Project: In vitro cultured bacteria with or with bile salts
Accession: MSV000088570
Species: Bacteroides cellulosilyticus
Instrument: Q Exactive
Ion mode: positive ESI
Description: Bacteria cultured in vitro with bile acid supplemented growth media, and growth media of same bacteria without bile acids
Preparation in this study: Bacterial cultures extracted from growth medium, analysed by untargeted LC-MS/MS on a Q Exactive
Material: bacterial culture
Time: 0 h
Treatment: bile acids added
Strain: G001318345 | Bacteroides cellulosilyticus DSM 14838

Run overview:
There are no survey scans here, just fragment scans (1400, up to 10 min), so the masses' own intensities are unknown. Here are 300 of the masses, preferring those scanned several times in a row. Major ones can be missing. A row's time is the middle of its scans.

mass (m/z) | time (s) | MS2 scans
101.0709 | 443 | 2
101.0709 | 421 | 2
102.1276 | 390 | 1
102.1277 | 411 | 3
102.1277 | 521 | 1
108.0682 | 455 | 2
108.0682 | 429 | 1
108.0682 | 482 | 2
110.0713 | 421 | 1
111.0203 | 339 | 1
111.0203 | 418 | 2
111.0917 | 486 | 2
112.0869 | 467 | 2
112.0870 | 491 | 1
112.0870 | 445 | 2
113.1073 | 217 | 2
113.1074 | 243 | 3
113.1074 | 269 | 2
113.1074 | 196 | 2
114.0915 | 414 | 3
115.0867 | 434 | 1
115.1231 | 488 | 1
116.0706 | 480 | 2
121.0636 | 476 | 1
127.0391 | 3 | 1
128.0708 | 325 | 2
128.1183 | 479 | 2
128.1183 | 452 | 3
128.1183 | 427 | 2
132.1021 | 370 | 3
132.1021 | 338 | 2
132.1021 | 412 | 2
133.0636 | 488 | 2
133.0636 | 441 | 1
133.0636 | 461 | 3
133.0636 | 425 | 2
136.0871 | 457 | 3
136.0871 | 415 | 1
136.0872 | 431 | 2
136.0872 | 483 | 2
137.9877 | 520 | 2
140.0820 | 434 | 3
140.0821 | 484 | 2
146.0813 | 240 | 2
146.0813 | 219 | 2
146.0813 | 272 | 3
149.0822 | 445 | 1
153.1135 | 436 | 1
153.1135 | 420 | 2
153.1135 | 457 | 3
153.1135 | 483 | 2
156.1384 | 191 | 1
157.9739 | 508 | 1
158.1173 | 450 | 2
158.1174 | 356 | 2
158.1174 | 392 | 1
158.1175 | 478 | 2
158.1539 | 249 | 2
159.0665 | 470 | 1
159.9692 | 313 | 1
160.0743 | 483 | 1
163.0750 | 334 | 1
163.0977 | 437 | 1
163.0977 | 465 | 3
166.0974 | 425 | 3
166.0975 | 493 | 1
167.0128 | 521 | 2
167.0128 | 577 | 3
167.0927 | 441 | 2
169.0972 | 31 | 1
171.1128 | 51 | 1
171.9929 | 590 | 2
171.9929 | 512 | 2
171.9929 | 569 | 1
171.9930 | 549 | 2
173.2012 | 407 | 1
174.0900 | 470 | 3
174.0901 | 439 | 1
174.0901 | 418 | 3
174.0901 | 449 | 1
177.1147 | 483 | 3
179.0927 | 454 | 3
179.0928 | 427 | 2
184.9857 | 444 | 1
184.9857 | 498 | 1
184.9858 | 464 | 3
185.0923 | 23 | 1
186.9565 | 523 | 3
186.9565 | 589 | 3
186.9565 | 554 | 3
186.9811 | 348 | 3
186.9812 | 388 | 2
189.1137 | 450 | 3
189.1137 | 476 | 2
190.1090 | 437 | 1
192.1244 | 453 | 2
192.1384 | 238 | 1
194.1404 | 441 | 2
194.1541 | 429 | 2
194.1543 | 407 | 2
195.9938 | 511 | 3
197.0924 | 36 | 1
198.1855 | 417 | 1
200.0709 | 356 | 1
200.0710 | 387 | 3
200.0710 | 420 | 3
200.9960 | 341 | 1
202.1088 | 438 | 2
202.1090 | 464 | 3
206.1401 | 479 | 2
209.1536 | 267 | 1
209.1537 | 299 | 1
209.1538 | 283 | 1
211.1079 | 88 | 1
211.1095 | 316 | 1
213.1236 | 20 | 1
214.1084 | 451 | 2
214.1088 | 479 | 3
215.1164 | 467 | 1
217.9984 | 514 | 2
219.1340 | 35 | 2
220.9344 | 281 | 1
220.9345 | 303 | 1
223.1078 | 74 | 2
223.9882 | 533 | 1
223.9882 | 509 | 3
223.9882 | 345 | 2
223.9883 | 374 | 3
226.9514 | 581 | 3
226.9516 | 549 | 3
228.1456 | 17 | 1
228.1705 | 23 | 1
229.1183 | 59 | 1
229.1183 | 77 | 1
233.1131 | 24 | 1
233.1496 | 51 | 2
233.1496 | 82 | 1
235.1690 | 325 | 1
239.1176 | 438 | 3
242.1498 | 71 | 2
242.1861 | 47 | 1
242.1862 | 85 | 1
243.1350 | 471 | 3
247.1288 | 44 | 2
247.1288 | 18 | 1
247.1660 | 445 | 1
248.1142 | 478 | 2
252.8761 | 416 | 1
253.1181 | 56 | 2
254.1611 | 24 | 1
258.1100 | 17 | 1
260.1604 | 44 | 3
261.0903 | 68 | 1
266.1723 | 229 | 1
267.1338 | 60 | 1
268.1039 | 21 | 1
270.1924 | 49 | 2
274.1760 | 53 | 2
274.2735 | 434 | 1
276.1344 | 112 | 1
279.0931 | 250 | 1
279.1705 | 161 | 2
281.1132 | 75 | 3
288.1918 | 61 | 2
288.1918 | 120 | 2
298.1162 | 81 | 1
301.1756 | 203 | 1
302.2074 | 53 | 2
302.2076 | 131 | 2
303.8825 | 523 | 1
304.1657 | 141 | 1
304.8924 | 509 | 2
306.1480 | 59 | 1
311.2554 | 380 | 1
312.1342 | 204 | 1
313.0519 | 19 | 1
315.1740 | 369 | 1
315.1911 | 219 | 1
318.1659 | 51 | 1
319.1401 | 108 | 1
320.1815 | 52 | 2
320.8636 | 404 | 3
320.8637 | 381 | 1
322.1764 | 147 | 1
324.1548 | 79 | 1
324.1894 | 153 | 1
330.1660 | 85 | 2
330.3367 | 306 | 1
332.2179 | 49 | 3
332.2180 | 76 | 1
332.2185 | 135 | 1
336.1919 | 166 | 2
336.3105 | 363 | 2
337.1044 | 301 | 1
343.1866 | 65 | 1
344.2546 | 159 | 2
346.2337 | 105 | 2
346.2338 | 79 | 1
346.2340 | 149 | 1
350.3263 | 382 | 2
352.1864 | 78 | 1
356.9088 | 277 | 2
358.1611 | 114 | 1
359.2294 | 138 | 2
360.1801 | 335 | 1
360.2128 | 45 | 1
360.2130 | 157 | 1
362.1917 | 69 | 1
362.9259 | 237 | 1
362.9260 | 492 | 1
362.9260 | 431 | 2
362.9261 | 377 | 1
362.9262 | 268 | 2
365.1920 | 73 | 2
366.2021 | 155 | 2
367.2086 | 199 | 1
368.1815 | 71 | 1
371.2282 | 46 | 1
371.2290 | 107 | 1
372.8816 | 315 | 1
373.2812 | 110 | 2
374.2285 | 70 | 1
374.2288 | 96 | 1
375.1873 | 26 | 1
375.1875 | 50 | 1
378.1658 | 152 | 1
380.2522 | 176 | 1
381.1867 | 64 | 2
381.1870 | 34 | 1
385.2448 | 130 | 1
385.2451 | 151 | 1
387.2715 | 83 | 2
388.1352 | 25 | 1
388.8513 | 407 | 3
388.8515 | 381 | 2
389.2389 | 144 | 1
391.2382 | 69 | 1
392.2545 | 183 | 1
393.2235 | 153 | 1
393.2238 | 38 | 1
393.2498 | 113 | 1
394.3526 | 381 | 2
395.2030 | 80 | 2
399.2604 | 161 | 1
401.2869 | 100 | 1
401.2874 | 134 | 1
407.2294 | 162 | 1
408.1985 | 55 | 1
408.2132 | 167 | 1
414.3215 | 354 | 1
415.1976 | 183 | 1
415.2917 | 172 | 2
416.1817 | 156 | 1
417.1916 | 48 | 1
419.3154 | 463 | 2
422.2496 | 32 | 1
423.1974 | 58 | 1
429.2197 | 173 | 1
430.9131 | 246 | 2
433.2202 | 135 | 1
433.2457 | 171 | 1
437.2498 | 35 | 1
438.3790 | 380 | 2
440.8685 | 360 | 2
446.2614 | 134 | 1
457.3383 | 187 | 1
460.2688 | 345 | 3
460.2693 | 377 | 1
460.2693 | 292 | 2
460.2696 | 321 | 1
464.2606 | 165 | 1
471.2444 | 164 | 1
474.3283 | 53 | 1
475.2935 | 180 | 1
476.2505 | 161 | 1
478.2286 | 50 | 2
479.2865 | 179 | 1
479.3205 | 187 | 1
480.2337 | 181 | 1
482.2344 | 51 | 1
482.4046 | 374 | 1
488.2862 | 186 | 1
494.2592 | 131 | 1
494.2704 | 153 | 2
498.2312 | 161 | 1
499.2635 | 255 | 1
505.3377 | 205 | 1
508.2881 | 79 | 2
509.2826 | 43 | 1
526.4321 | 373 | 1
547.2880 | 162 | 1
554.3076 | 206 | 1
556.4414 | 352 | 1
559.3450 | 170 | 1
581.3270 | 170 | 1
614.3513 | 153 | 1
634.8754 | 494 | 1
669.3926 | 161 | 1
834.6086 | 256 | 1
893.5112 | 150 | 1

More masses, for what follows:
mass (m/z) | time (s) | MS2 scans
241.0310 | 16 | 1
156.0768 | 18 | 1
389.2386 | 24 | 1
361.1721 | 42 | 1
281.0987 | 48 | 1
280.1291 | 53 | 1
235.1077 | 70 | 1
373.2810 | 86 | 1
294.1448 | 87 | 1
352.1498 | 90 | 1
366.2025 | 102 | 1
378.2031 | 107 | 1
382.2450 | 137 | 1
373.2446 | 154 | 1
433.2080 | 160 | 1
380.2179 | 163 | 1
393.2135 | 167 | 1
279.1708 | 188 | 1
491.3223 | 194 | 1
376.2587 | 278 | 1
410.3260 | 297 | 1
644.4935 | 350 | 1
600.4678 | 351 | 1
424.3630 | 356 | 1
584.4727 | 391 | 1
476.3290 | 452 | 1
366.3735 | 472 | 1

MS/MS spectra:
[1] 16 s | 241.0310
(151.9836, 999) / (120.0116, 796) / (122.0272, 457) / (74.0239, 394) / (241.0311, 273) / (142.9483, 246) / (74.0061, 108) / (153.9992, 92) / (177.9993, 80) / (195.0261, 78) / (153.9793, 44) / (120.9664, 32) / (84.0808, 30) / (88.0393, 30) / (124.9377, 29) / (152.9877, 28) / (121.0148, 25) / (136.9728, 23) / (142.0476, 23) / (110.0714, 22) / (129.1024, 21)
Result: Fragment formulas: 151.9836 C3H6NO2S2+, 122.0272 C3H8NO2S+, 120.0116 C3H6NO2S+. Neutral formula C6H12N2O4S2 ([M+H]+); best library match Cystine, SMILES NC(CSSCC(N)C(=O)O)C(=O)O.

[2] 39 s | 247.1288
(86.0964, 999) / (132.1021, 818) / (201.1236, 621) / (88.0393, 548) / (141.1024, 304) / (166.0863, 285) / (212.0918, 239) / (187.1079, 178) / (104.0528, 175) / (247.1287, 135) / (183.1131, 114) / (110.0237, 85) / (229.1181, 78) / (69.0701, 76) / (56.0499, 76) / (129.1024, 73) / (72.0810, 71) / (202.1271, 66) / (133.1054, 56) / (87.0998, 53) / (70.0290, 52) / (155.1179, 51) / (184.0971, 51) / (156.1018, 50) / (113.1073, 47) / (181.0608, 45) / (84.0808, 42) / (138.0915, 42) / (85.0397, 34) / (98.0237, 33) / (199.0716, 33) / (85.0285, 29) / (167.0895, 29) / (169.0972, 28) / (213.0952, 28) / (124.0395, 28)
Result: Losses: CH2O2 (formic acid (or H2O + CO)) to 201.1236. Diagnostic: 86.0964 leucine/isoleucine immonium. Neutral formula C10H18N2O5 ([M+H]+); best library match aspartylleucine, SMILES CC(C)CC(NC(=O)C(N)CC(=O)O)C(=O)O. No standard was run, so an isomer is possible.

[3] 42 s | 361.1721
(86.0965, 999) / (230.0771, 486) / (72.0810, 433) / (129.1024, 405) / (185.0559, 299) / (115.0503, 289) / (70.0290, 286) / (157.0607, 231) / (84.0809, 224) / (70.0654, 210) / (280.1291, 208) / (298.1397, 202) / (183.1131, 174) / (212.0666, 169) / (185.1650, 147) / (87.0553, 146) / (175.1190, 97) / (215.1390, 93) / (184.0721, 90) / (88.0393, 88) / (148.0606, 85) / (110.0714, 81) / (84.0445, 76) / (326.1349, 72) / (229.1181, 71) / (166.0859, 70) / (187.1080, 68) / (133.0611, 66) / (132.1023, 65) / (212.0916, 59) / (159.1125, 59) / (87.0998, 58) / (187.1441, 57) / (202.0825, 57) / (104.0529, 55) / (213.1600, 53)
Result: Fragments: 230.0771 C8H12N3O5+, 86.0965 C5H12N+, 72.0810 C4H10N+. [M+H]+ of C14H24N4O7; a weak lead is Leu-Asn-Asp, CC(C)CC(N)C(=O)NC(CC(N)=O)C(=O)NC(CC(=O)O)C(=O)O or something close to it. Estimated probability 0.51.

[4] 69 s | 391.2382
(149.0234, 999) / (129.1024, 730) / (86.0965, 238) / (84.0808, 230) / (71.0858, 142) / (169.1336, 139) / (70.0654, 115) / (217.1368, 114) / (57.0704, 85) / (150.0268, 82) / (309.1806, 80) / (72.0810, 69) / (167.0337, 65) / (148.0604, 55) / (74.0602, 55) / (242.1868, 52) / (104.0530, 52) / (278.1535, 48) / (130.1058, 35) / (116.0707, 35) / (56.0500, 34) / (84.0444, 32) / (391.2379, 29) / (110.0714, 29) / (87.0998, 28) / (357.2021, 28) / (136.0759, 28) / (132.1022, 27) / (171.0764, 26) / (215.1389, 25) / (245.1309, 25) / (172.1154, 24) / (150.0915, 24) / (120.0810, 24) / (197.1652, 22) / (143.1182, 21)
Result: [M+H]+ of C17H34N4O4S; a weak lead is Leu-Lys-Met, CSCCC(NC(=O)C(CCCCN)NC(=O)C(N)CC(C)C)C(=O)O or something close to it. Estimated probability 0.51. Class: Polypeptides.

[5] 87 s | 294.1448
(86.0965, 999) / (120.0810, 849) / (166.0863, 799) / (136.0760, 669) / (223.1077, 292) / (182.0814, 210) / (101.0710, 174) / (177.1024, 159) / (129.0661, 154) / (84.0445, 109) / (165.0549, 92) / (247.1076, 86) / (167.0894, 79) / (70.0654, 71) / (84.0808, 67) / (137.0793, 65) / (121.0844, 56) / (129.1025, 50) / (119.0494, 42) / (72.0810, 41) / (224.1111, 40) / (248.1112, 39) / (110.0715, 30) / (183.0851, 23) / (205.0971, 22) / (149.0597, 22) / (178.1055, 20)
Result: [M+H]+ of C14H19N3O4; a weak lead is Ala-Gly-Phe, CC(N)C(=O)NCC(=O)NC(Cc1ccccc1)C(=O)O or something close to it. Estimated probability 0.52.
Ranked candidates for C14H19N3O4 [M+H]+: 36% Ala-Gly-Phe, CC(N)C(=O)NCC(=O)NC(Cc1ccccc1)C(=O)O; 64% none of these

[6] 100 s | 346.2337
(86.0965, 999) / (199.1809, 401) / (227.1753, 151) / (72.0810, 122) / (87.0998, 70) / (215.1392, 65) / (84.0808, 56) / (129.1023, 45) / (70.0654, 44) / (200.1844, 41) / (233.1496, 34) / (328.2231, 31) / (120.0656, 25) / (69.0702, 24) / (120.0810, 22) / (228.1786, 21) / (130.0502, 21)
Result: Assigned product ions: 199.1809 C11H23N2O+, 86.0965 C5H12N+. [M+H]+ of C16H31N3O5; a weak lead is Leu-Leu-Thr, CC(C)CC(N)C(=O)NC(CC(C)C)C(=O)NC(C(=O)O)C(C)O or something close to it. Estimated probability 0.51. Class: Polypeptides.

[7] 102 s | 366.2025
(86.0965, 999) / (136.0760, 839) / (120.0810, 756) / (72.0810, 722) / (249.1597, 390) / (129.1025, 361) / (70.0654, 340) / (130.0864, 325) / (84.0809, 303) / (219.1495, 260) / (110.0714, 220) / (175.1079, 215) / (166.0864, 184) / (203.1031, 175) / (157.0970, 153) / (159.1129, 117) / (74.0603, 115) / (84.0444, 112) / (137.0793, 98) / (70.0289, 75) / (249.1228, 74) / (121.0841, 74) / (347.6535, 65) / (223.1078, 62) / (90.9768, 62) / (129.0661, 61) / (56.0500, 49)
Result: Assigned ions: 249.1597 C14H21N2O2+, 136.0760 C8H10NO+, 129.1025 C6H13N2O+, 120.0810 C8H10N+, 86.0965 C5H12N+, 72.0810 C4H10N+. [M+H]+ of C18H27N3O5; a weak lead is Val-Phe-Thr, CC(C)C(N)C(=O)NC(Cc1ccccc1)C(=O)NC(C(=O)O)C(C)O or something close to it. Estimated probability 0.67.

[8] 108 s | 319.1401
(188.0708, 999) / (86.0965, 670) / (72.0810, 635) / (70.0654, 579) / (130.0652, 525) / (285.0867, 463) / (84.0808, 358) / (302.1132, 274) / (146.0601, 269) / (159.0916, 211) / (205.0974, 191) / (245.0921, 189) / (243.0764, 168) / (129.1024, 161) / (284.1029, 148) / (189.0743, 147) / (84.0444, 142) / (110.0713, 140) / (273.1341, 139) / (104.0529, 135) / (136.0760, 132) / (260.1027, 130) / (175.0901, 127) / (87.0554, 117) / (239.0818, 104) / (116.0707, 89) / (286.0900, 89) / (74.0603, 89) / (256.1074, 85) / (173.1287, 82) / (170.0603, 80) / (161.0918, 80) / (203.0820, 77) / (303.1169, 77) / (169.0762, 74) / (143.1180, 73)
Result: Losses from the precursor: NH3 to 302.1132, H2O + NH3 to 284.1029, CH2O2 to 273.1341. Fragments: 188.0708 C11H10NO2+, 86.0965 C5H12N+, 72.0810 C4H10N+, 70.0654 C4H8N+. [M+H]+ of C15H18N4O4; probably Asn-Trp, NC(=O)CC(N)C(=O)NC(Cc1c[nH]c2ccccc12)C(=O)O or a near isomer. Estimated probability 0.73.

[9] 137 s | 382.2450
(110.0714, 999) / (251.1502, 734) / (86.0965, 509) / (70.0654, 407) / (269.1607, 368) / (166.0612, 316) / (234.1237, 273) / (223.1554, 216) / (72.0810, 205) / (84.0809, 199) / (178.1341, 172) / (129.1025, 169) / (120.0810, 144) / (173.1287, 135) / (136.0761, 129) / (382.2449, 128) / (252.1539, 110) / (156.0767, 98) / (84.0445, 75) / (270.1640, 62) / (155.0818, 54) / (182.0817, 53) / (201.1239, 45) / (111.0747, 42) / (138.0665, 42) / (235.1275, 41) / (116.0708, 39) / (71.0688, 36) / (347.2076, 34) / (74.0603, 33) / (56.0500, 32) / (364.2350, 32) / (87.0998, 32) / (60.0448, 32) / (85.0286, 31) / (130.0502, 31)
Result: Assigned ions: 251.1502 C12H19N4O2+, 110.0714 C5H8N3+, 86.0965 C5H12N+, 70.0654 C4H8N+. [M+H]+ of C18H31N5O4; a weak lead is CCC(C)C(NC(=O)C(Cc1cnc[nH]1)NC(=O)C(N)CC(C)C)C(=O)O or something close to it. Estimated probability 0.52.

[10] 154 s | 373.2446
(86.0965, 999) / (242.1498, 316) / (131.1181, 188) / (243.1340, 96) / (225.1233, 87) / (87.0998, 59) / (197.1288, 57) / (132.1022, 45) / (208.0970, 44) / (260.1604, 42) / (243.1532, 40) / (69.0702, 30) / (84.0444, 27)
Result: [M+H]+ of C17H32N4O5; a weak lead is Gln-Leu-Ile, CCC(C)C(NC(=O)C(CC(C)C)NC(=O)C(N)CCC(N)=O)C(=O)O or something close to it. Estimated probability 0.51.

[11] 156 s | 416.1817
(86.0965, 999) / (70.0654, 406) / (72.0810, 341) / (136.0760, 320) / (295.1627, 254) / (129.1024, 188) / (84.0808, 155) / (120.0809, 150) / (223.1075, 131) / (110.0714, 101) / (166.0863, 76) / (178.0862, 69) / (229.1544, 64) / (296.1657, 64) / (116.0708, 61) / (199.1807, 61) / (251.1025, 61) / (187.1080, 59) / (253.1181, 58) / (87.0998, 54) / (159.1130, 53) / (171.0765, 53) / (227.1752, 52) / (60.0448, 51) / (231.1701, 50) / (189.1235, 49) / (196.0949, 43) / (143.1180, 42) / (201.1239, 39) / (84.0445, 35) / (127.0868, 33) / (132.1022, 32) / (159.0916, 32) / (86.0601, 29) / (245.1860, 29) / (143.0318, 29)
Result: Fragments: 136.0760 C8H10NO+, 86.0965 C5H12N+, 72.0810 C4H10N+, 70.0654 C4H8N+. [M+H]+ of C21H25N3O6; a weak lead is Tyr-Ser-Phe, NC(Cc1ccc(O)cc1)C(=O)NC(CO)C(=O)NC(Cc1ccccc1)C(=O)O or something close to it. Estimated probability 0.52.
Ranked candidates for C21H25N3O6 [M+H]+: 23% Tyr-Ser-Phe, NC(Cc1ccc(O)cc1)C(=O)NC(CO)C(=O)NC(Cc1ccccc1)C(=O)O; 5% Ser-Tyr-Phe, NC(CO)C(=O)NC(Cc1ccc(O)cc1)C(=O)NC(Cc1ccccc1)C(=O)O; 72% none of these

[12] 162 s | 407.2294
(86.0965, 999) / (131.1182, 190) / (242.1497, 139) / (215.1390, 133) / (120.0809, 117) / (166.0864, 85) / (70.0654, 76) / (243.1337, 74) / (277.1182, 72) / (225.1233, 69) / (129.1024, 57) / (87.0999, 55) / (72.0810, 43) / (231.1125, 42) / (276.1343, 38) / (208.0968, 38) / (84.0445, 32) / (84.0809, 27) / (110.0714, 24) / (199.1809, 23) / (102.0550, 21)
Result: Assigned ions: 131.1182 C6H15N2O+, 86.0965 C5H12N+. [M+H]+ of C20H30N4O5; a weak lead is Leu-Gln-Phe, CC(C)CC(N)C(=O)NC(CCC(N)=O)C(=O)NC(Cc1ccccc1)C(=O)O or something close to it. Estimated probability 0.52.

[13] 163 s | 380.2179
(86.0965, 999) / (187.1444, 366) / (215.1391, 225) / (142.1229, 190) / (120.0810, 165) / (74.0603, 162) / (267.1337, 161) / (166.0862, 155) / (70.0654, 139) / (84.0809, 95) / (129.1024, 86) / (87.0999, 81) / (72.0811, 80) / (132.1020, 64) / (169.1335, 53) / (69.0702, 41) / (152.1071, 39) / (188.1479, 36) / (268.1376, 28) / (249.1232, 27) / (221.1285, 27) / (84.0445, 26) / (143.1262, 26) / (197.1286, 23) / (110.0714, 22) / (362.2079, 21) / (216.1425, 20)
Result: Assigned ions: 215.1391 C10H19N2O3+, 187.1444 C9H19N2O2+, 142.1229 C8H16NO+, 86.0965 C5H12N+. [M+H]+ of C19H29N3O5; a weak lead is Ile-Thr-Phe, CCC(C)C(N)C(=O)NC(C(=O)NC(Cc1ccccc1)C(=O)O)C(C)O or something close to it. Estimated probability 0.56.

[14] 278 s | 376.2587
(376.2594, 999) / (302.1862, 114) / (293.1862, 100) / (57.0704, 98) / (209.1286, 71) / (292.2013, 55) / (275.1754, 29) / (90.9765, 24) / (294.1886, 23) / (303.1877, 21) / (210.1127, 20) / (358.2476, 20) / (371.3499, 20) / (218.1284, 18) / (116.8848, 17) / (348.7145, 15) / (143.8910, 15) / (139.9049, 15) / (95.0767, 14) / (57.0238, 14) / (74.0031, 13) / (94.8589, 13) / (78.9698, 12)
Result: Losses from the precursor: H2O to 358.2476. Fragment formulas: 302.1862 C17H24N3O2+, 293.1862 C16H25N2O3+. Likely CC(C)(C)C(=O)Nc1cc(NC(=O)C(C)(C)C)cc(NC(=O)C(C)(C)C)c1 (C21H33N3O3, [M+H]+). Estimated probability 0.74.
Ranked candidates for C21H33N3O3 [M+H]+: 74% CC(C)(C)C(=O)Nc1cc(NC(=O)C(C)(C)C)cc(NC(=O)C(C)(C)C)c1; 26% none of these

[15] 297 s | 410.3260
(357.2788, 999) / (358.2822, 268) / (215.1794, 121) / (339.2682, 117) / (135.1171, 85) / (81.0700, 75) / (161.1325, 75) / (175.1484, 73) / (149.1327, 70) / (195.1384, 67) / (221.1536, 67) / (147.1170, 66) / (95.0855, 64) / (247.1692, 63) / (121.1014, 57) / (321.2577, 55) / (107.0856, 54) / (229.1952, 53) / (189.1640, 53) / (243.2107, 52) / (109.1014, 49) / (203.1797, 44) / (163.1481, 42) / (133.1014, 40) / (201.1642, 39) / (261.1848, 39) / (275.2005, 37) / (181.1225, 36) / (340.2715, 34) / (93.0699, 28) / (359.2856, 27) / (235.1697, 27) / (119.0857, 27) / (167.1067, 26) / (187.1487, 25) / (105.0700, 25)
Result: Fragments: 357.2788 C24H37O2+, 215.1794 C16H23+. [M+NH4]+, C24H40O4, C1CC2(C)C(CCC3C2CC(O)C2(C)C(C(C)CCC(=O)O)CCC32)CC1O, Deoxycholic acid [level 2] The spectrum does not separate it from ChenoDeoxyCholic acid (CC(CCC(=O)O)C1CCC2C3C(O)CC4CC(O)CCC4(C)C3CCC12C).

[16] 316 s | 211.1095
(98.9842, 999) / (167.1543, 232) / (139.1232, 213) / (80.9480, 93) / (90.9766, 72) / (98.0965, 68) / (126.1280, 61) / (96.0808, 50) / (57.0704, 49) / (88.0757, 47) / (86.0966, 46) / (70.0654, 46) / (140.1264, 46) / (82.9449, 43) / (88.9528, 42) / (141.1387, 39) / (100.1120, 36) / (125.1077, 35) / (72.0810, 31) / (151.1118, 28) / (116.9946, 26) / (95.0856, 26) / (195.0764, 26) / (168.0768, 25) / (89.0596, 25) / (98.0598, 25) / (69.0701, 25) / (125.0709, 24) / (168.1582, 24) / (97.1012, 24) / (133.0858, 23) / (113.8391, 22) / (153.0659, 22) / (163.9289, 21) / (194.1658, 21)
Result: Fragments: 98.9842 H4O4P+, 57.0704 C4H9+. [M+H]+ of C8H19O4P; a weak lead is Di-n-butyl phosphate, CCCCOP(=O)(O)OCCCC or something close to it. Estimated probability 0.66.
Ranked candidates for C8H19O4P [M+H]+: 40% Di-n-butyl phosphate, CCCCOP(=O)(O)OCCCC; 8% 2-Ethylhexyl dihydrogen phosphate, CCCCC(CC)COP(=O)(O)O; 6% Octyl dihydrogen phosphate, CCCCCCCCOP(=O)(O)O; 46% none of these

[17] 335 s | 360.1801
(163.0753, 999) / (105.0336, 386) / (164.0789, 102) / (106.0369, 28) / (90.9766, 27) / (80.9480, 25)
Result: Fragments: 163.0753 C10H11O2+, 105.0336 C7H5O+. Tentatively Di(propylene glycol) dibenzoate, CC(COCC(C)OC(=O)c1ccccc1)OC(=O)c1ccccc1 (C20H22O5, [M+NH4]+). Estimated probability 0.63.
Ranked candidates for C20H22O5 [M+NH4]+: 63% Di(propylene glycol) dibenzoate, CC(COCC(C)OC(=O)c1ccccc1)OC(=O)c1ccccc1; 14% 2-(2-benzoyloxypropoxy)propyl benzoate, CC(COC(=O)c1ccccc1)OCC(C)OC(=O)c1ccccc1; 6% 2-(1-benzoyloxypropan-2-yloxy)propyl benzoate, CC(COC(=O)c1ccccc1)OC(C)COC(=O)c1ccccc1; 4% 3-(3-benzoyloxypropoxy)propyl benzoate, O=C(OCCCOCCCOC(=O)c1ccccc1)c1ccccc1; 13% none of these

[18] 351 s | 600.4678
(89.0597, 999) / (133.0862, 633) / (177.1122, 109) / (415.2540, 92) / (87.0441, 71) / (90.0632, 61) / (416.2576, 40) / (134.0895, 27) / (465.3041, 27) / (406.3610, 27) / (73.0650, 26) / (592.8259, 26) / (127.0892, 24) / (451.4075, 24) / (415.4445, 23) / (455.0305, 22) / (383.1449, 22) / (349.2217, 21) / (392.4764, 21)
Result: [M+NH4]+ of C30H62O10; probably Polidocanol, CCCCCCCCCCCCOCCOCCOCCOCCOCCOCCOCCOCCOCCO or a near isomer. Estimated probability 0.84.

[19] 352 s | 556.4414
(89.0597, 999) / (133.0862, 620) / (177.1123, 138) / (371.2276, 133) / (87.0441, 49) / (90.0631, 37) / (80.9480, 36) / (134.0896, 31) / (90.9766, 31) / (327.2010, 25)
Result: Fragment formulas: 177.1123 C8H17O4+, 133.0862 C6H13O3+, 89.0597 C4H9O2+. [M+NH4]+ of C28H58O9; probably Octaethylene glycol monododecyl ether, CCCCCCCCCCCCOCCOCCOCCOCCOCCOCCOCCOCCO or a near isomer. Estimated probability 0.74. Class: Organooxygen compounds.

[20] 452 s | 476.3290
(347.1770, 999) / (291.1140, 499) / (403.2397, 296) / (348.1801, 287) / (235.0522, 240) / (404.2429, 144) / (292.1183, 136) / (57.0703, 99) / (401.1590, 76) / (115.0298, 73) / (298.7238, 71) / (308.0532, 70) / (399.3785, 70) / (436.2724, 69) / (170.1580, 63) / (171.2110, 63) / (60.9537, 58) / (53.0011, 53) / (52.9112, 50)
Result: Tentatively bis(2,4-ditert-butylphenyl) hydrogen phosphite, CC(C)(C)c1ccc(OP(O)Oc2ccc(C(C)(C)C)cc2C(C)(C)C)c(C(C)(C)C)c1 (C28H43O3P, [M+NH4]+). Estimated probability 0.56.
Ranked candidates for C28H43O3P [M+NH4]+: 56% bis(2,4-ditert-butylphenyl) hydrogen phosphite, CC(C)(C)c1ccc(OP(O)Oc2ccc(C(C)(C)C)cc2C(C)(C)C)c(C(C)(C)C)c1; 44% none of these

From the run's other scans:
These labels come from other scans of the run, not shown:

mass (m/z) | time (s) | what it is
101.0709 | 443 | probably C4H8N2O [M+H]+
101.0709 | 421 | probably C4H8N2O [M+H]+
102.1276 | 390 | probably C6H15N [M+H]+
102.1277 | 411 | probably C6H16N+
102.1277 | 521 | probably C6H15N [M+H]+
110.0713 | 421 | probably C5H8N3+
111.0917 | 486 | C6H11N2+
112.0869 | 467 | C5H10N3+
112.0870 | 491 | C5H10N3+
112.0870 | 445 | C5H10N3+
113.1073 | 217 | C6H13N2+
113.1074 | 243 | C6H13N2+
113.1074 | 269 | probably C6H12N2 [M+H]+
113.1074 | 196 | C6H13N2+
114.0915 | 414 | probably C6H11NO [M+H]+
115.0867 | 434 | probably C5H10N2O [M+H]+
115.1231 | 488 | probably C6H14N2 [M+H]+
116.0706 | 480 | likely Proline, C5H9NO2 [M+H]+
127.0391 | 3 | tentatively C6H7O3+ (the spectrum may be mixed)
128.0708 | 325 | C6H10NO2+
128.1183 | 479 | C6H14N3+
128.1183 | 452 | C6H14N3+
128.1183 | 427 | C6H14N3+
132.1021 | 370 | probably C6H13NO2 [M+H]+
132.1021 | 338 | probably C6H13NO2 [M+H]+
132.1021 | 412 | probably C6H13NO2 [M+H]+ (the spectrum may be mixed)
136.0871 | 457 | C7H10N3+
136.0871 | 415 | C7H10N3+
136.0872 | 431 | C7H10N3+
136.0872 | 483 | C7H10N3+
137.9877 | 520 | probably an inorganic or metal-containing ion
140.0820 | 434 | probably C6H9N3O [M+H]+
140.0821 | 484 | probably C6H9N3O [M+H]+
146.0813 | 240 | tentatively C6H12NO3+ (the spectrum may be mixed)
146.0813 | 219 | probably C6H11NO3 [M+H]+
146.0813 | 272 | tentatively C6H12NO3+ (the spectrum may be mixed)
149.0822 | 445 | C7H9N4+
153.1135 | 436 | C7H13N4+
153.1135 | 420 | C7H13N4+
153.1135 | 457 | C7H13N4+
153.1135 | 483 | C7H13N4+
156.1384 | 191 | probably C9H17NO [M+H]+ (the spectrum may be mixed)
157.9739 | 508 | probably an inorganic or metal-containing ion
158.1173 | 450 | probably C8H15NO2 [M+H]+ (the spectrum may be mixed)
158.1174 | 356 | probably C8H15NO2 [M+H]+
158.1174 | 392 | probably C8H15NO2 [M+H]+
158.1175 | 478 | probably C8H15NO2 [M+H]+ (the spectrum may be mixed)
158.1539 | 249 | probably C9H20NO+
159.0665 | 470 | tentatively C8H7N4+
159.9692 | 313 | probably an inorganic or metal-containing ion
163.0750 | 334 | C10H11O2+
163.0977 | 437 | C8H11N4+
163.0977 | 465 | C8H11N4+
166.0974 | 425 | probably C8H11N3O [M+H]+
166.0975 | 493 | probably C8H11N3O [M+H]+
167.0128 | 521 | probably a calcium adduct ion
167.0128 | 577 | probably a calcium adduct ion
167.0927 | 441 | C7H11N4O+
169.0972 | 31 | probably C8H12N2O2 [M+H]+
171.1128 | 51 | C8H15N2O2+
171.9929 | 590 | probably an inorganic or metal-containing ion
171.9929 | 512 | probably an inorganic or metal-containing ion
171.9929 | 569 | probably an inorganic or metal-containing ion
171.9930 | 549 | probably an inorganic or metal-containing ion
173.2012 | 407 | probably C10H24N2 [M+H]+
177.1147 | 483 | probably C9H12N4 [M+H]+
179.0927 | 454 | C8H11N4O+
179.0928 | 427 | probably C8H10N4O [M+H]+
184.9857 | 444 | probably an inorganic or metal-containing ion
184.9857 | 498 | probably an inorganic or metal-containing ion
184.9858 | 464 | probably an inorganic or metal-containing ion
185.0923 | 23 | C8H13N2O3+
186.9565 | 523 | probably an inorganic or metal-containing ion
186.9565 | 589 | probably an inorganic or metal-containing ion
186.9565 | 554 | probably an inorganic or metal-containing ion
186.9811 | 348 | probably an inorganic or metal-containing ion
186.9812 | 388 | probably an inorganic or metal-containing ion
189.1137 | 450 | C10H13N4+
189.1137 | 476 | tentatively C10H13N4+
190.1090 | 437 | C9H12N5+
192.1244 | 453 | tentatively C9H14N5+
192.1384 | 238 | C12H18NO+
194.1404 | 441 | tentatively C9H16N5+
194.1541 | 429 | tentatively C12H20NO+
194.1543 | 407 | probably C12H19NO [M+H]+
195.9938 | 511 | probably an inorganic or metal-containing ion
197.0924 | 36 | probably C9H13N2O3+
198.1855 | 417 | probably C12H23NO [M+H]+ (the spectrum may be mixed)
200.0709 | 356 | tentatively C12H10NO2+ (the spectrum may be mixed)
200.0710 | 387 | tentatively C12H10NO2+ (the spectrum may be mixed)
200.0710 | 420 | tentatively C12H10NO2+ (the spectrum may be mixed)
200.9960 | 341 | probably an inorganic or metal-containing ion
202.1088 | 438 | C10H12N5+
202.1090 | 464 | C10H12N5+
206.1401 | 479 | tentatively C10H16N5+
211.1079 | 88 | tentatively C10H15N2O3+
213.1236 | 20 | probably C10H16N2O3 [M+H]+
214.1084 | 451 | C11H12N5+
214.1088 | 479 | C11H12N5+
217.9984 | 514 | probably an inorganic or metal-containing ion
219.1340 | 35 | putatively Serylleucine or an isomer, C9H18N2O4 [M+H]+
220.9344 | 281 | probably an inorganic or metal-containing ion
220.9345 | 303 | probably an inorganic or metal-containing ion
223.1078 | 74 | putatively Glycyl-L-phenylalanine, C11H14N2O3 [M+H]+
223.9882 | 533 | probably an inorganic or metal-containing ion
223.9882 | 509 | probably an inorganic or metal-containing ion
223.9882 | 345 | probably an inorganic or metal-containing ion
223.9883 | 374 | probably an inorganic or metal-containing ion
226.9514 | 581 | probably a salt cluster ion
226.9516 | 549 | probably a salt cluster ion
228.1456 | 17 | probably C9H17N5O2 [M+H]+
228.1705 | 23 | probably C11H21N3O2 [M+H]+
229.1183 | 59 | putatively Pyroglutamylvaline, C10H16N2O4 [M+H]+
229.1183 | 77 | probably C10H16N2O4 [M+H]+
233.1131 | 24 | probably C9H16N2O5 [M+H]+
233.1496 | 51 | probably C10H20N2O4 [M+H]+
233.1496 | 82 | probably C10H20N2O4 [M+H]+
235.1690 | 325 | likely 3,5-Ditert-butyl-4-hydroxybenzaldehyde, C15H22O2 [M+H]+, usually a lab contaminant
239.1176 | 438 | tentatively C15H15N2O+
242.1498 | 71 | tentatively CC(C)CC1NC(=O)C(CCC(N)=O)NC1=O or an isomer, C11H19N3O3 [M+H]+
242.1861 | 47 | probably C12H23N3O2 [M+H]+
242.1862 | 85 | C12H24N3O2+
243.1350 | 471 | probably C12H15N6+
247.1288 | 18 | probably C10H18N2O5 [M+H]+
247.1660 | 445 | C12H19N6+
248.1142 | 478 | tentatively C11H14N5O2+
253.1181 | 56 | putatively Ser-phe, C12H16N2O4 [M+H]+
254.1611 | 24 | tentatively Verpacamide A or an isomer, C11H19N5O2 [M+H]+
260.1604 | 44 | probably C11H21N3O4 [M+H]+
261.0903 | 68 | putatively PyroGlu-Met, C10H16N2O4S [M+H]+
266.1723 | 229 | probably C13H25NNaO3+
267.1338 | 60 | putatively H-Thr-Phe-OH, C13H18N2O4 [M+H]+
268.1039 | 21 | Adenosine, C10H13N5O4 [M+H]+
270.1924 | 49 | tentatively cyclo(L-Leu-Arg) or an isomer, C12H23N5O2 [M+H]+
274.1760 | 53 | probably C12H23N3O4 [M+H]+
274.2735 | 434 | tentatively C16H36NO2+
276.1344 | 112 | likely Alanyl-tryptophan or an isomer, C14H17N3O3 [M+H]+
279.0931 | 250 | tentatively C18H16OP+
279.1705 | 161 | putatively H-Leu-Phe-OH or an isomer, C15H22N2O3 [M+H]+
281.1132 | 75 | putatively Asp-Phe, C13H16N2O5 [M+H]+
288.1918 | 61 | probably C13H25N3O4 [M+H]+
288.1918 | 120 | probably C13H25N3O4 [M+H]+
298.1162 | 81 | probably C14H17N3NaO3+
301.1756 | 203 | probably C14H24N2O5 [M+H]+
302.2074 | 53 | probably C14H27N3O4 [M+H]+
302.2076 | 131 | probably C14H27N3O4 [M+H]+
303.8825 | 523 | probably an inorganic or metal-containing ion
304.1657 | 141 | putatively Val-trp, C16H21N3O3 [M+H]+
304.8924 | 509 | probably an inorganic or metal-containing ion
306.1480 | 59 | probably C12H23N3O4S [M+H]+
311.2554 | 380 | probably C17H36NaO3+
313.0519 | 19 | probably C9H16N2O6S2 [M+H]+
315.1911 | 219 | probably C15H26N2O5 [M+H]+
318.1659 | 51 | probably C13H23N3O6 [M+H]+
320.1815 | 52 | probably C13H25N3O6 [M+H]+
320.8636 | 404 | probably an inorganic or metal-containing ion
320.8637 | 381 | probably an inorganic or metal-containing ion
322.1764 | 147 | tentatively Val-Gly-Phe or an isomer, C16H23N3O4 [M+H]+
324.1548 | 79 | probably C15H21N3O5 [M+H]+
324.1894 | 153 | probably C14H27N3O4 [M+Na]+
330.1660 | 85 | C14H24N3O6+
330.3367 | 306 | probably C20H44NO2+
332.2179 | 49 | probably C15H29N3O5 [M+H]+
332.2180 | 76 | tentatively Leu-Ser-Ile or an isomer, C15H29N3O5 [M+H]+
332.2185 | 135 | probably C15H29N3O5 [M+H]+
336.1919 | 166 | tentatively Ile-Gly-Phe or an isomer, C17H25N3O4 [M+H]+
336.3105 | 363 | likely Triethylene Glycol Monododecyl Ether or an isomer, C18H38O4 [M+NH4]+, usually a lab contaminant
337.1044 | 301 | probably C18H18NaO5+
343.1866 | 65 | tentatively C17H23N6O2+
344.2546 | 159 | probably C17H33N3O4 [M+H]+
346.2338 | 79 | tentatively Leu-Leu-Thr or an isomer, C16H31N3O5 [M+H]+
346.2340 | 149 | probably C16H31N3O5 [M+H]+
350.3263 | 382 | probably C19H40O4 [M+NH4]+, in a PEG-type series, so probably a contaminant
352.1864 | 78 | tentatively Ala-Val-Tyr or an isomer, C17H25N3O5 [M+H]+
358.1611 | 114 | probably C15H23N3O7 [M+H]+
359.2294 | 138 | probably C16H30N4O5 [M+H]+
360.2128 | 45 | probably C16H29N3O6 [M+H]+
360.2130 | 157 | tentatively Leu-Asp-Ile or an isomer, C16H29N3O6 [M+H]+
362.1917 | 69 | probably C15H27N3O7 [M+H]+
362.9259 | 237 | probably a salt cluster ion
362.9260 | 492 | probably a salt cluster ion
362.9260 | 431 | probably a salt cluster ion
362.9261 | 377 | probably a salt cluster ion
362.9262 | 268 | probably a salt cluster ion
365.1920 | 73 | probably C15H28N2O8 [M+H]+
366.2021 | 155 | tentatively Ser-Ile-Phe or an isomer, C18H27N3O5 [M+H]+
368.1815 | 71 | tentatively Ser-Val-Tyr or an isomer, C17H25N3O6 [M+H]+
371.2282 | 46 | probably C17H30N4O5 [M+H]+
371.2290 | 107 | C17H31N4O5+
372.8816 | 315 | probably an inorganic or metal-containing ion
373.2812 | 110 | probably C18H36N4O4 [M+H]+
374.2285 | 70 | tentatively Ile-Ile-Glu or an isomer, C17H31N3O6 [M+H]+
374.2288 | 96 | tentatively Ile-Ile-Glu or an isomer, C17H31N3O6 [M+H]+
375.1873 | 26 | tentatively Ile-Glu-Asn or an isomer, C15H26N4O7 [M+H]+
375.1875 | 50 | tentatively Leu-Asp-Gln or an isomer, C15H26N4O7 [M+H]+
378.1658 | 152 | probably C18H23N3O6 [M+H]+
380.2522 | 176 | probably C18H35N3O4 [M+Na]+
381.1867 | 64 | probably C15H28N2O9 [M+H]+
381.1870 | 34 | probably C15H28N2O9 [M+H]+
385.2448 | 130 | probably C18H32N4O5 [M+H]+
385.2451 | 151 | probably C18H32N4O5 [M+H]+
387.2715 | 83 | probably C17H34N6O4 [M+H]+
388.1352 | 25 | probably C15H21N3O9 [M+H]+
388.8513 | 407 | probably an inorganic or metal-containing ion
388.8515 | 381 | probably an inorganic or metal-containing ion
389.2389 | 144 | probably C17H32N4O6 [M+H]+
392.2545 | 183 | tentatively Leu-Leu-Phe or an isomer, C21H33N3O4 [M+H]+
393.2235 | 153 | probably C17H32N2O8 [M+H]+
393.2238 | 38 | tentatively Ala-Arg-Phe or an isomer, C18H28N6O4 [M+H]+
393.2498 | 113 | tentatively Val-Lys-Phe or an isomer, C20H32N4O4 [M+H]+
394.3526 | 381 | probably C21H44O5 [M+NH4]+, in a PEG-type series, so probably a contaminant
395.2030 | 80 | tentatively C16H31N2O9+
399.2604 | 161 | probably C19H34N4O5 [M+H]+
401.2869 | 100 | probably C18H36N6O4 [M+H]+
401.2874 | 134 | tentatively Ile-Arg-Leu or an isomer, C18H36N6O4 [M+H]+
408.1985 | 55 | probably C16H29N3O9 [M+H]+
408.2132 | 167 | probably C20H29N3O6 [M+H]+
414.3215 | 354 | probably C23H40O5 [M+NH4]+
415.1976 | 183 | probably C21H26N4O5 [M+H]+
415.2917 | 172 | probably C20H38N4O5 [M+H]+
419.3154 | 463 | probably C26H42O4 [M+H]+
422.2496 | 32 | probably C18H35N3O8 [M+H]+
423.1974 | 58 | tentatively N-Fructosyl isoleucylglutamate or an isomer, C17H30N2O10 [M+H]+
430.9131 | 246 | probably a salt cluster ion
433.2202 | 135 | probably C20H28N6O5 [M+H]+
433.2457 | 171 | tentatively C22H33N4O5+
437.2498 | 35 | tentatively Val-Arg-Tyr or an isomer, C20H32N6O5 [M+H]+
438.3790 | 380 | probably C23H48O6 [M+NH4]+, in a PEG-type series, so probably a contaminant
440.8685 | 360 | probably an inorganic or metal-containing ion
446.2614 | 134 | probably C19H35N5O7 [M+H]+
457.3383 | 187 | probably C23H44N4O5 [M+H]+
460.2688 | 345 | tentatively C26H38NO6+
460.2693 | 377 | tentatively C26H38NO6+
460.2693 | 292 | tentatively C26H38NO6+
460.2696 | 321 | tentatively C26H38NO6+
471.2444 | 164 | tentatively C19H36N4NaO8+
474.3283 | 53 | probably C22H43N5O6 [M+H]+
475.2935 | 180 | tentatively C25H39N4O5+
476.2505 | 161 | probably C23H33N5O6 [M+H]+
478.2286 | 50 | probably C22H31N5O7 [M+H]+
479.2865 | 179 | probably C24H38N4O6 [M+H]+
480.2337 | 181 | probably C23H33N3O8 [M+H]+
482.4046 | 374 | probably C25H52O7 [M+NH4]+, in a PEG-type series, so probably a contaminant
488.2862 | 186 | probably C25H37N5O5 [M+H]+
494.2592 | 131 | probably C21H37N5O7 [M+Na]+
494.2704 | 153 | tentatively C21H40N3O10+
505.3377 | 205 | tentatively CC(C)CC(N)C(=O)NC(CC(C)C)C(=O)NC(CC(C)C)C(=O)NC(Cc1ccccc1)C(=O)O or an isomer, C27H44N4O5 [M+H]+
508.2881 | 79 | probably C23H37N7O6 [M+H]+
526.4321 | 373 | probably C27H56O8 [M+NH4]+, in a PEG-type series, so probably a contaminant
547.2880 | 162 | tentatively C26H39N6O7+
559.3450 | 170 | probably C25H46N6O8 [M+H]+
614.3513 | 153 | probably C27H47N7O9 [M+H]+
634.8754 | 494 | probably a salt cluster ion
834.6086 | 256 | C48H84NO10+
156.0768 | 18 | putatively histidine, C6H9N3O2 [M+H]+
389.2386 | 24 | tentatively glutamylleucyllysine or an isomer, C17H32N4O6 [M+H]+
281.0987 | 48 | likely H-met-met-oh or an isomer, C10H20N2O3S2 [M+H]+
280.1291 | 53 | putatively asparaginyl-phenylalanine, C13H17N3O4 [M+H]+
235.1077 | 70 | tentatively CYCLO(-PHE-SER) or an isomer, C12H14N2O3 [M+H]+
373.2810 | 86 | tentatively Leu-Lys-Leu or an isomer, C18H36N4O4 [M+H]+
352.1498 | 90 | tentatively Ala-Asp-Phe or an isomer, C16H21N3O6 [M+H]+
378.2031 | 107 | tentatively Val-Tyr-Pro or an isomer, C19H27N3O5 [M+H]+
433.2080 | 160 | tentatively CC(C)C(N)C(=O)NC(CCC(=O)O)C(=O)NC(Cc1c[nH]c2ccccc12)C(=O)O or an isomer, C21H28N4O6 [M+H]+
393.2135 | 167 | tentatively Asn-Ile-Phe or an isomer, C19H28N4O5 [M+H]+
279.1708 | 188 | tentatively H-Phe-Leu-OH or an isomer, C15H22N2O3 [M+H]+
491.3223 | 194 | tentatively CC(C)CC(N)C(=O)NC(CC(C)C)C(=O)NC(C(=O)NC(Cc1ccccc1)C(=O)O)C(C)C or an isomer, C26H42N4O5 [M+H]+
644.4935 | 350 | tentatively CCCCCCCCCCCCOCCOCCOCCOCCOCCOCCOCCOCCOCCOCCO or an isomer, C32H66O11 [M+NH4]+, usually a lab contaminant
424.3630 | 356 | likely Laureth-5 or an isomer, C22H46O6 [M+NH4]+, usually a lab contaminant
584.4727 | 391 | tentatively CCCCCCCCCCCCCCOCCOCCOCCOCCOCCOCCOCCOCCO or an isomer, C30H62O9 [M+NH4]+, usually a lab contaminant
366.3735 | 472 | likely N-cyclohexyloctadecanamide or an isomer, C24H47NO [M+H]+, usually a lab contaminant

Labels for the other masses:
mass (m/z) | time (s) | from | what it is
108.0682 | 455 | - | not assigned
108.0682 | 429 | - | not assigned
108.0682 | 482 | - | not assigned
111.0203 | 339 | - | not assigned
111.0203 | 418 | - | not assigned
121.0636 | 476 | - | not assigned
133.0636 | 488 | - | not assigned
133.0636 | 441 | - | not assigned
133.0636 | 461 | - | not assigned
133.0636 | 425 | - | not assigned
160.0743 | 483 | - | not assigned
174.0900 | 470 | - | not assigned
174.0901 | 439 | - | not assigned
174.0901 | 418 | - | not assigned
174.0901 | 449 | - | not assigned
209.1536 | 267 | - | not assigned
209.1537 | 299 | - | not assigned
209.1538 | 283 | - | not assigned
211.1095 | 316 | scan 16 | tentatively Di-n-butyl phosphate or an isomer, C8H19O4P [M+H]+, usually a lab contaminant
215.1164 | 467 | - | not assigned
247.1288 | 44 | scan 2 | putatively aspartylleucine or an isomer, C10H18N2O5 [M+H]+
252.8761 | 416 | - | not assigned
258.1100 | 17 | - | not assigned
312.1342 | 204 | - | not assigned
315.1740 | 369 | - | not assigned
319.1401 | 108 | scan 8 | likely Asn-Trp or an isomer, C15H18N4O4 [M+H]+
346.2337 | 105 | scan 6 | tentatively Leu-Leu-Thr or an isomer, C16H31N3O5 [M+H]+
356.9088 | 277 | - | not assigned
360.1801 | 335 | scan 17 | tentatively Di(propylene glycol) dibenzoate, C20H22O5 [M+NH4]+, usually a lab contaminant
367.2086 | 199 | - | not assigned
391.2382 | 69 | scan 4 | tentatively Leu-Lys-Met or an isomer, C17H34N4O4S [M+H]+
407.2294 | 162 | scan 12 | tentatively Leu-Gln-Phe or an isomer, C20H30N4O5 [M+H]+
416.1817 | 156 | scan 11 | tentatively Tyr-Ser-Phe or an isomer, C21H25N3O6 [M+H]+
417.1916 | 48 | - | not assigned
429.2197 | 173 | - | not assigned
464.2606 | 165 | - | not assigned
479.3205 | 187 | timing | probably [M+Na]+ of the molecule that gives 457.3383 (C23H44N4O5)
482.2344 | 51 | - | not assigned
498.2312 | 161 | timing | probably [M+Na]+ of the molecule that gives 476.2505 (C23H33N5O6)
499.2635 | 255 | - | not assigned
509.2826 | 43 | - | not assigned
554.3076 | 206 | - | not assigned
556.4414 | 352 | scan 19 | likely Octaethylene glycol monododecyl ether or an isomer, C28H58O9 [M+NH4]+, usually a lab contaminant
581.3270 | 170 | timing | probably [M+Na]+ of the molecule that gives 559.3450 (C25H46N6O8)
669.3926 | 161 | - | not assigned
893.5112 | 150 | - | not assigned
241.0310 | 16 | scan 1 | putatively Cystine, C6H12N2O4S2 [M+H]+
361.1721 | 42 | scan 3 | tentatively Leu-Asn-Asp or an isomer, C14H24N4O7 [M+H]+
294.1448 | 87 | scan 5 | tentatively Ala-Gly-Phe or an isomer, C14H19N3O4 [M+H]+
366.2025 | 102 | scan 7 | tentatively Val-Phe-Thr or an isomer, C18H27N3O5 [M+H]+
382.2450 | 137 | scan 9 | tentatively CCC(C)C(NC(=O)C(Cc1cnc[nH]1)NC(=O)C(N)CC(C)C)C(=O)O or an isomer, C18H31N5O4 [M+H]+
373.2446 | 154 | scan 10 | tentatively Gln-Leu-Ile or an isomer, C17H32N4O5 [M+H]+
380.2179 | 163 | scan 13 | tentatively Ile-Thr-Phe or an isomer, C19H29N3O5 [M+H]+
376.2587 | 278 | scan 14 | likely CC(C)(C)C(=O)Nc1cc(NC(=O)C(C)(C)C)cc(NC(=O)C(C)(C)C)c1, C21H33N3O3 [M+H]+, usually a lab contaminant
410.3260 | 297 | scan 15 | putatively Deoxycholic acid or an isomer, C24H40O4 [M+NH4]+
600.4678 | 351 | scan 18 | likely Polidocanol or an isomer, C30H62O10 [M+NH4]+, usually a lab contaminant
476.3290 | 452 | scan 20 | tentatively bis(2,4-ditert-butylphenyl) hydrogen phosphite, C28H43O3P [M+NH4]+, usually a lab contaminant

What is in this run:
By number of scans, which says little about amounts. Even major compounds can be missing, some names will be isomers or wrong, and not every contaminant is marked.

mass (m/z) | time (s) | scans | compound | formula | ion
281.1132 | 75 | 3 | putatively Asp-Phe | C13H16N2O5 | [M+H]+
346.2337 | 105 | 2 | tentatively Leu-Leu-Thr or an isomer | C16H31N3O5 | [M+H]+
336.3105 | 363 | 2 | likely Triethylene Glycol Monododecyl Ether or an isomer, usually a lab contaminant | C18H38O4 | [M+NH4]+
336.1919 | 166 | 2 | tentatively Ile-Gly-Phe or an isomer | C17H25N3O4 | [M+H]+
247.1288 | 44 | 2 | putatively aspartylleucine or an isomer | C10H18N2O5 | [M+H]+
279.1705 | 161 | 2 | putatively H-Leu-Phe-OH or an isomer | C15H22N2O3 | [M+H]+
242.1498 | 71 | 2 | tentatively CC(C)CC1NC(=O)C(CCC(N)=O)NC1=O or an isomer | C11H19N3O3 | [M+H]+
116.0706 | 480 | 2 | likely Proline | C5H9NO2 | [M+H]+
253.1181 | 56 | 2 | putatively Ser-phe | C12H16N2O4 | [M+H]+
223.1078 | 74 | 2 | putatively Glycyl-L-phenylalanine | C11H14N2O3 | [M+H]+
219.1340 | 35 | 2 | putatively Serylleucine or an isomer | C9H18N2O4 | [M+H]+
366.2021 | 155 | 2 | tentatively Ser-Ile-Phe or an isomer | C18H27N3O5 | [M+H]+
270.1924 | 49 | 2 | tentatively cyclo(L-Leu-Arg) or an isomer | C12H23N5O2 | [M+H]+
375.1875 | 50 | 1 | tentatively Leu-Asp-Gln or an isomer | C15H26N4O7 | [M+H]+
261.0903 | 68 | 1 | putatively PyroGlu-Met | C10H16N2O4S | [M+H]+
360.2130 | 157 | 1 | tentatively Leu-Asp-Ile or an isomer | C16H29N3O6 | [M+H]+
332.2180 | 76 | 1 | tentatively Leu-Ser-Ile or an isomer | C15H29N3O5 | [M+H]+
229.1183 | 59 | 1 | putatively Pyroglutamylvaline | C10H16N2O4 | [M+H]+
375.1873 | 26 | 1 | tentatively Ile-Glu-Asn or an isomer | C15H26N4O7 | [M+H]+
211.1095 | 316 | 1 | tentatively Di-n-butyl phosphate or an isomer, usually a lab contaminant | C8H19O4P | [M+H]+
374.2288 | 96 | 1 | tentatively Ile-Ile-Glu or an isomer | C17H31N3O6 | [M+H]+
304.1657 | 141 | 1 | putatively Val-trp | C16H21N3O3 | [M+H]+
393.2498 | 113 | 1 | tentatively Val-Lys-Phe or an isomer | C20H32N4O4 | [M+H]+
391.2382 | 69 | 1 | tentatively Leu-Lys-Met or an isomer | C17H34N4O4S | [M+H]+
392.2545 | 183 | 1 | tentatively Leu-Leu-Phe or an isomer | C21H33N3O4 | [M+H]+
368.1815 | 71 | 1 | tentatively Ser-Val-Tyr or an isomer | C17H25N3O6 | [M+H]+
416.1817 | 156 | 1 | tentatively Tyr-Ser-Phe or an isomer | C21H25N3O6 | [M+H]+
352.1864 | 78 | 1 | tentatively Ala-Val-Tyr or an isomer | C17H25N3O5 | [M+H]+
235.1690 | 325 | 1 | likely 3,5-Ditert-butyl-4-hydroxybenzaldehyde, usually a lab contaminant | C15H22O2 | [M+H]+
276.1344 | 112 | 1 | likely Alanyl-tryptophan or an isomer | C14H17N3O3 | [M+H]+
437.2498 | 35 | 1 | tentatively Val-Arg-Tyr or an isomer | C20H32N6O5 | [M+H]+
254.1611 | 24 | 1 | tentatively Verpacamide A or an isomer | C11H19N5O2 | [M+H]+
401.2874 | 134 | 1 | tentatively Ile-Arg-Leu or an isomer | C18H36N6O4 | [M+H]+
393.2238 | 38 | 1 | tentatively Ala-Arg-Phe or an isomer | C18H28N6O4 | [M+H]+
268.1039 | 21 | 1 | Adenosine | C10H13N5O4 | [M+H]+
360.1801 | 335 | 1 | tentatively Di(propylene glycol) dibenzoate, usually a lab contaminant | C20H22O5 | [M+NH4]+
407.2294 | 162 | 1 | tentatively Leu-Gln-Phe or an isomer | C20H30N4O5 | [M+H]+
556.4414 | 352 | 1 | likely Octaethylene glycol monododecyl ether or an isomer, usually a lab contaminant | C28H58O9 | [M+NH4]+
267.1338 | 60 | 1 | putatively H-Thr-Phe-OH | C13H18N2O4 | [M+H]+
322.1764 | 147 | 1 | tentatively Val-Gly-Phe or an isomer | C16H23N3O4 | [M+H]+
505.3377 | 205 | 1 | tentatively CC(C)CC(N)C(=O)NC(CC(C)C)C(=O)NC(CC(C)C)C(=O)NC(Cc1ccccc1)C(=O)O or an isomer | C27H44N4O5 | [M+H]+
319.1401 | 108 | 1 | likely Asn-Trp or an isomer | C15H18N4O4 | [M+H]+
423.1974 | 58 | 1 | tentatively N-Fructosyl isoleucylglutamate or an isomer | C17H30N2O10 | [M+H]+
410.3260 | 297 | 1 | putatively Deoxycholic acid or an isomer | C24H40O4 | [M+NH4]+
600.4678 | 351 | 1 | likely Polidocanol or an isomer, usually a lab contaminant | C30H62O10 | [M+NH4]+
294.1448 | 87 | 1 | tentatively Ala-Gly-Phe or an isomer | C14H19N3O4 | [M+H]+
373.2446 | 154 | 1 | tentatively Gln-Leu-Ile or an isomer | C17H32N4O5 | [M+H]+
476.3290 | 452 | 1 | tentatively bis(2,4-ditert-butylphenyl) hydrogen phosphite, usually a lab contaminant | C28H43O3P | [M+NH4]+
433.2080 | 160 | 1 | tentatively CC(C)C(N)C(=O)NC(CCC(=O)O)C(=O)NC(Cc1c[nH]c2ccccc12)C(=O)O or an isomer | C21H28N4O6 | [M+H]+
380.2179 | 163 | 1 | tentatively Ile-Thr-Phe or an isomer | C19H29N3O5 | [M+H]+
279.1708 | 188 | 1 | tentatively H-Phe-Leu-OH or an isomer | C15H22N2O3 | [M+H]+
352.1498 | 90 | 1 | tentatively Ala-Asp-Phe or an isomer | C16H21N3O6 | [M+H]+
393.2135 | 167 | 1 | tentatively Asn-Ile-Phe or an isomer | C19H28N4O5 | [M+H]+
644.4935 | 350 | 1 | tentatively CCCCCCCCCCCCOCCOCCOCCOCCOCCOCCOCCOCCOCCOCCO or an isomer, usually a lab contaminant | C32H66O11 | [M+NH4]+
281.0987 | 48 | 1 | likely H-met-met-oh or an isomer | C10H20N2O3S2 | [M+H]+
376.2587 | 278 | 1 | likely CC(C)(C)C(=O)Nc1cc(NC(=O)C(C)(C)C)cc(NC(=O)C(C)(C)C)c1, usually a lab contaminant | C21H33N3O3 | [M+H]+
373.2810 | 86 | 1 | tentatively Leu-Lys-Leu or an isomer | C18H36N4O4 | [M+H]+
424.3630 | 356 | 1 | likely Laureth-5 or an isomer, usually a lab contaminant | C22H46O6 | [M+NH4]+
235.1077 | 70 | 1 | tentatively CYCLO(-PHE-SER) or an isomer | C12H14N2O3 | [M+H]+
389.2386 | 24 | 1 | tentatively glutamylleucyllysine or an isomer | C17H32N4O6 | [M+H]+
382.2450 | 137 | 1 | tentatively CCC(C)C(NC(=O)C(Cc1cnc[nH]1)NC(=O)C(N)CC(C)C)C(=O)O or an isomer | C18H31N5O4 | [M+H]+
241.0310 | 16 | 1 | putatively Cystine | C6H12N2O4S2 | [M+H]+
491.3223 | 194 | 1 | tentatively CC(C)CC(N)C(=O)NC(CC(C)C)C(=O)NC(C(=O)NC(Cc1ccccc1)C(=O)O)C(C)C or an isomer | C26H42N4O5 | [M+H]+
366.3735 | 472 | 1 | likely N-cyclohexyloctadecanamide or an isomer, usually a lab contaminant | C24H47NO | [M+H]+
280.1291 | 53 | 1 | putatively asparaginyl-phenylalanine | C13H17N3O4 | [M+H]+
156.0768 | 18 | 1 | putatively histidine | C6H9N3O2 | [M+H]+
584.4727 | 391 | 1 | tentatively CCCCCCCCCCCCCCOCCOCCOCCOCCOCCOCCOCCOCCO or an isomer, usually a lab contaminant | C30H62O9 | [M+NH4]+
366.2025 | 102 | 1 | tentatively Val-Phe-Thr or an isomer | C18H27N3O5 | [M+H]+
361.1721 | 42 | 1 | tentatively Leu-Asn-Asp or an isomer | C14H24N4O7 | [M+H]+
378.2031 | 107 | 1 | tentatively Val-Tyr-Pro or an isomer | C19H27N3O5 | [M+H]+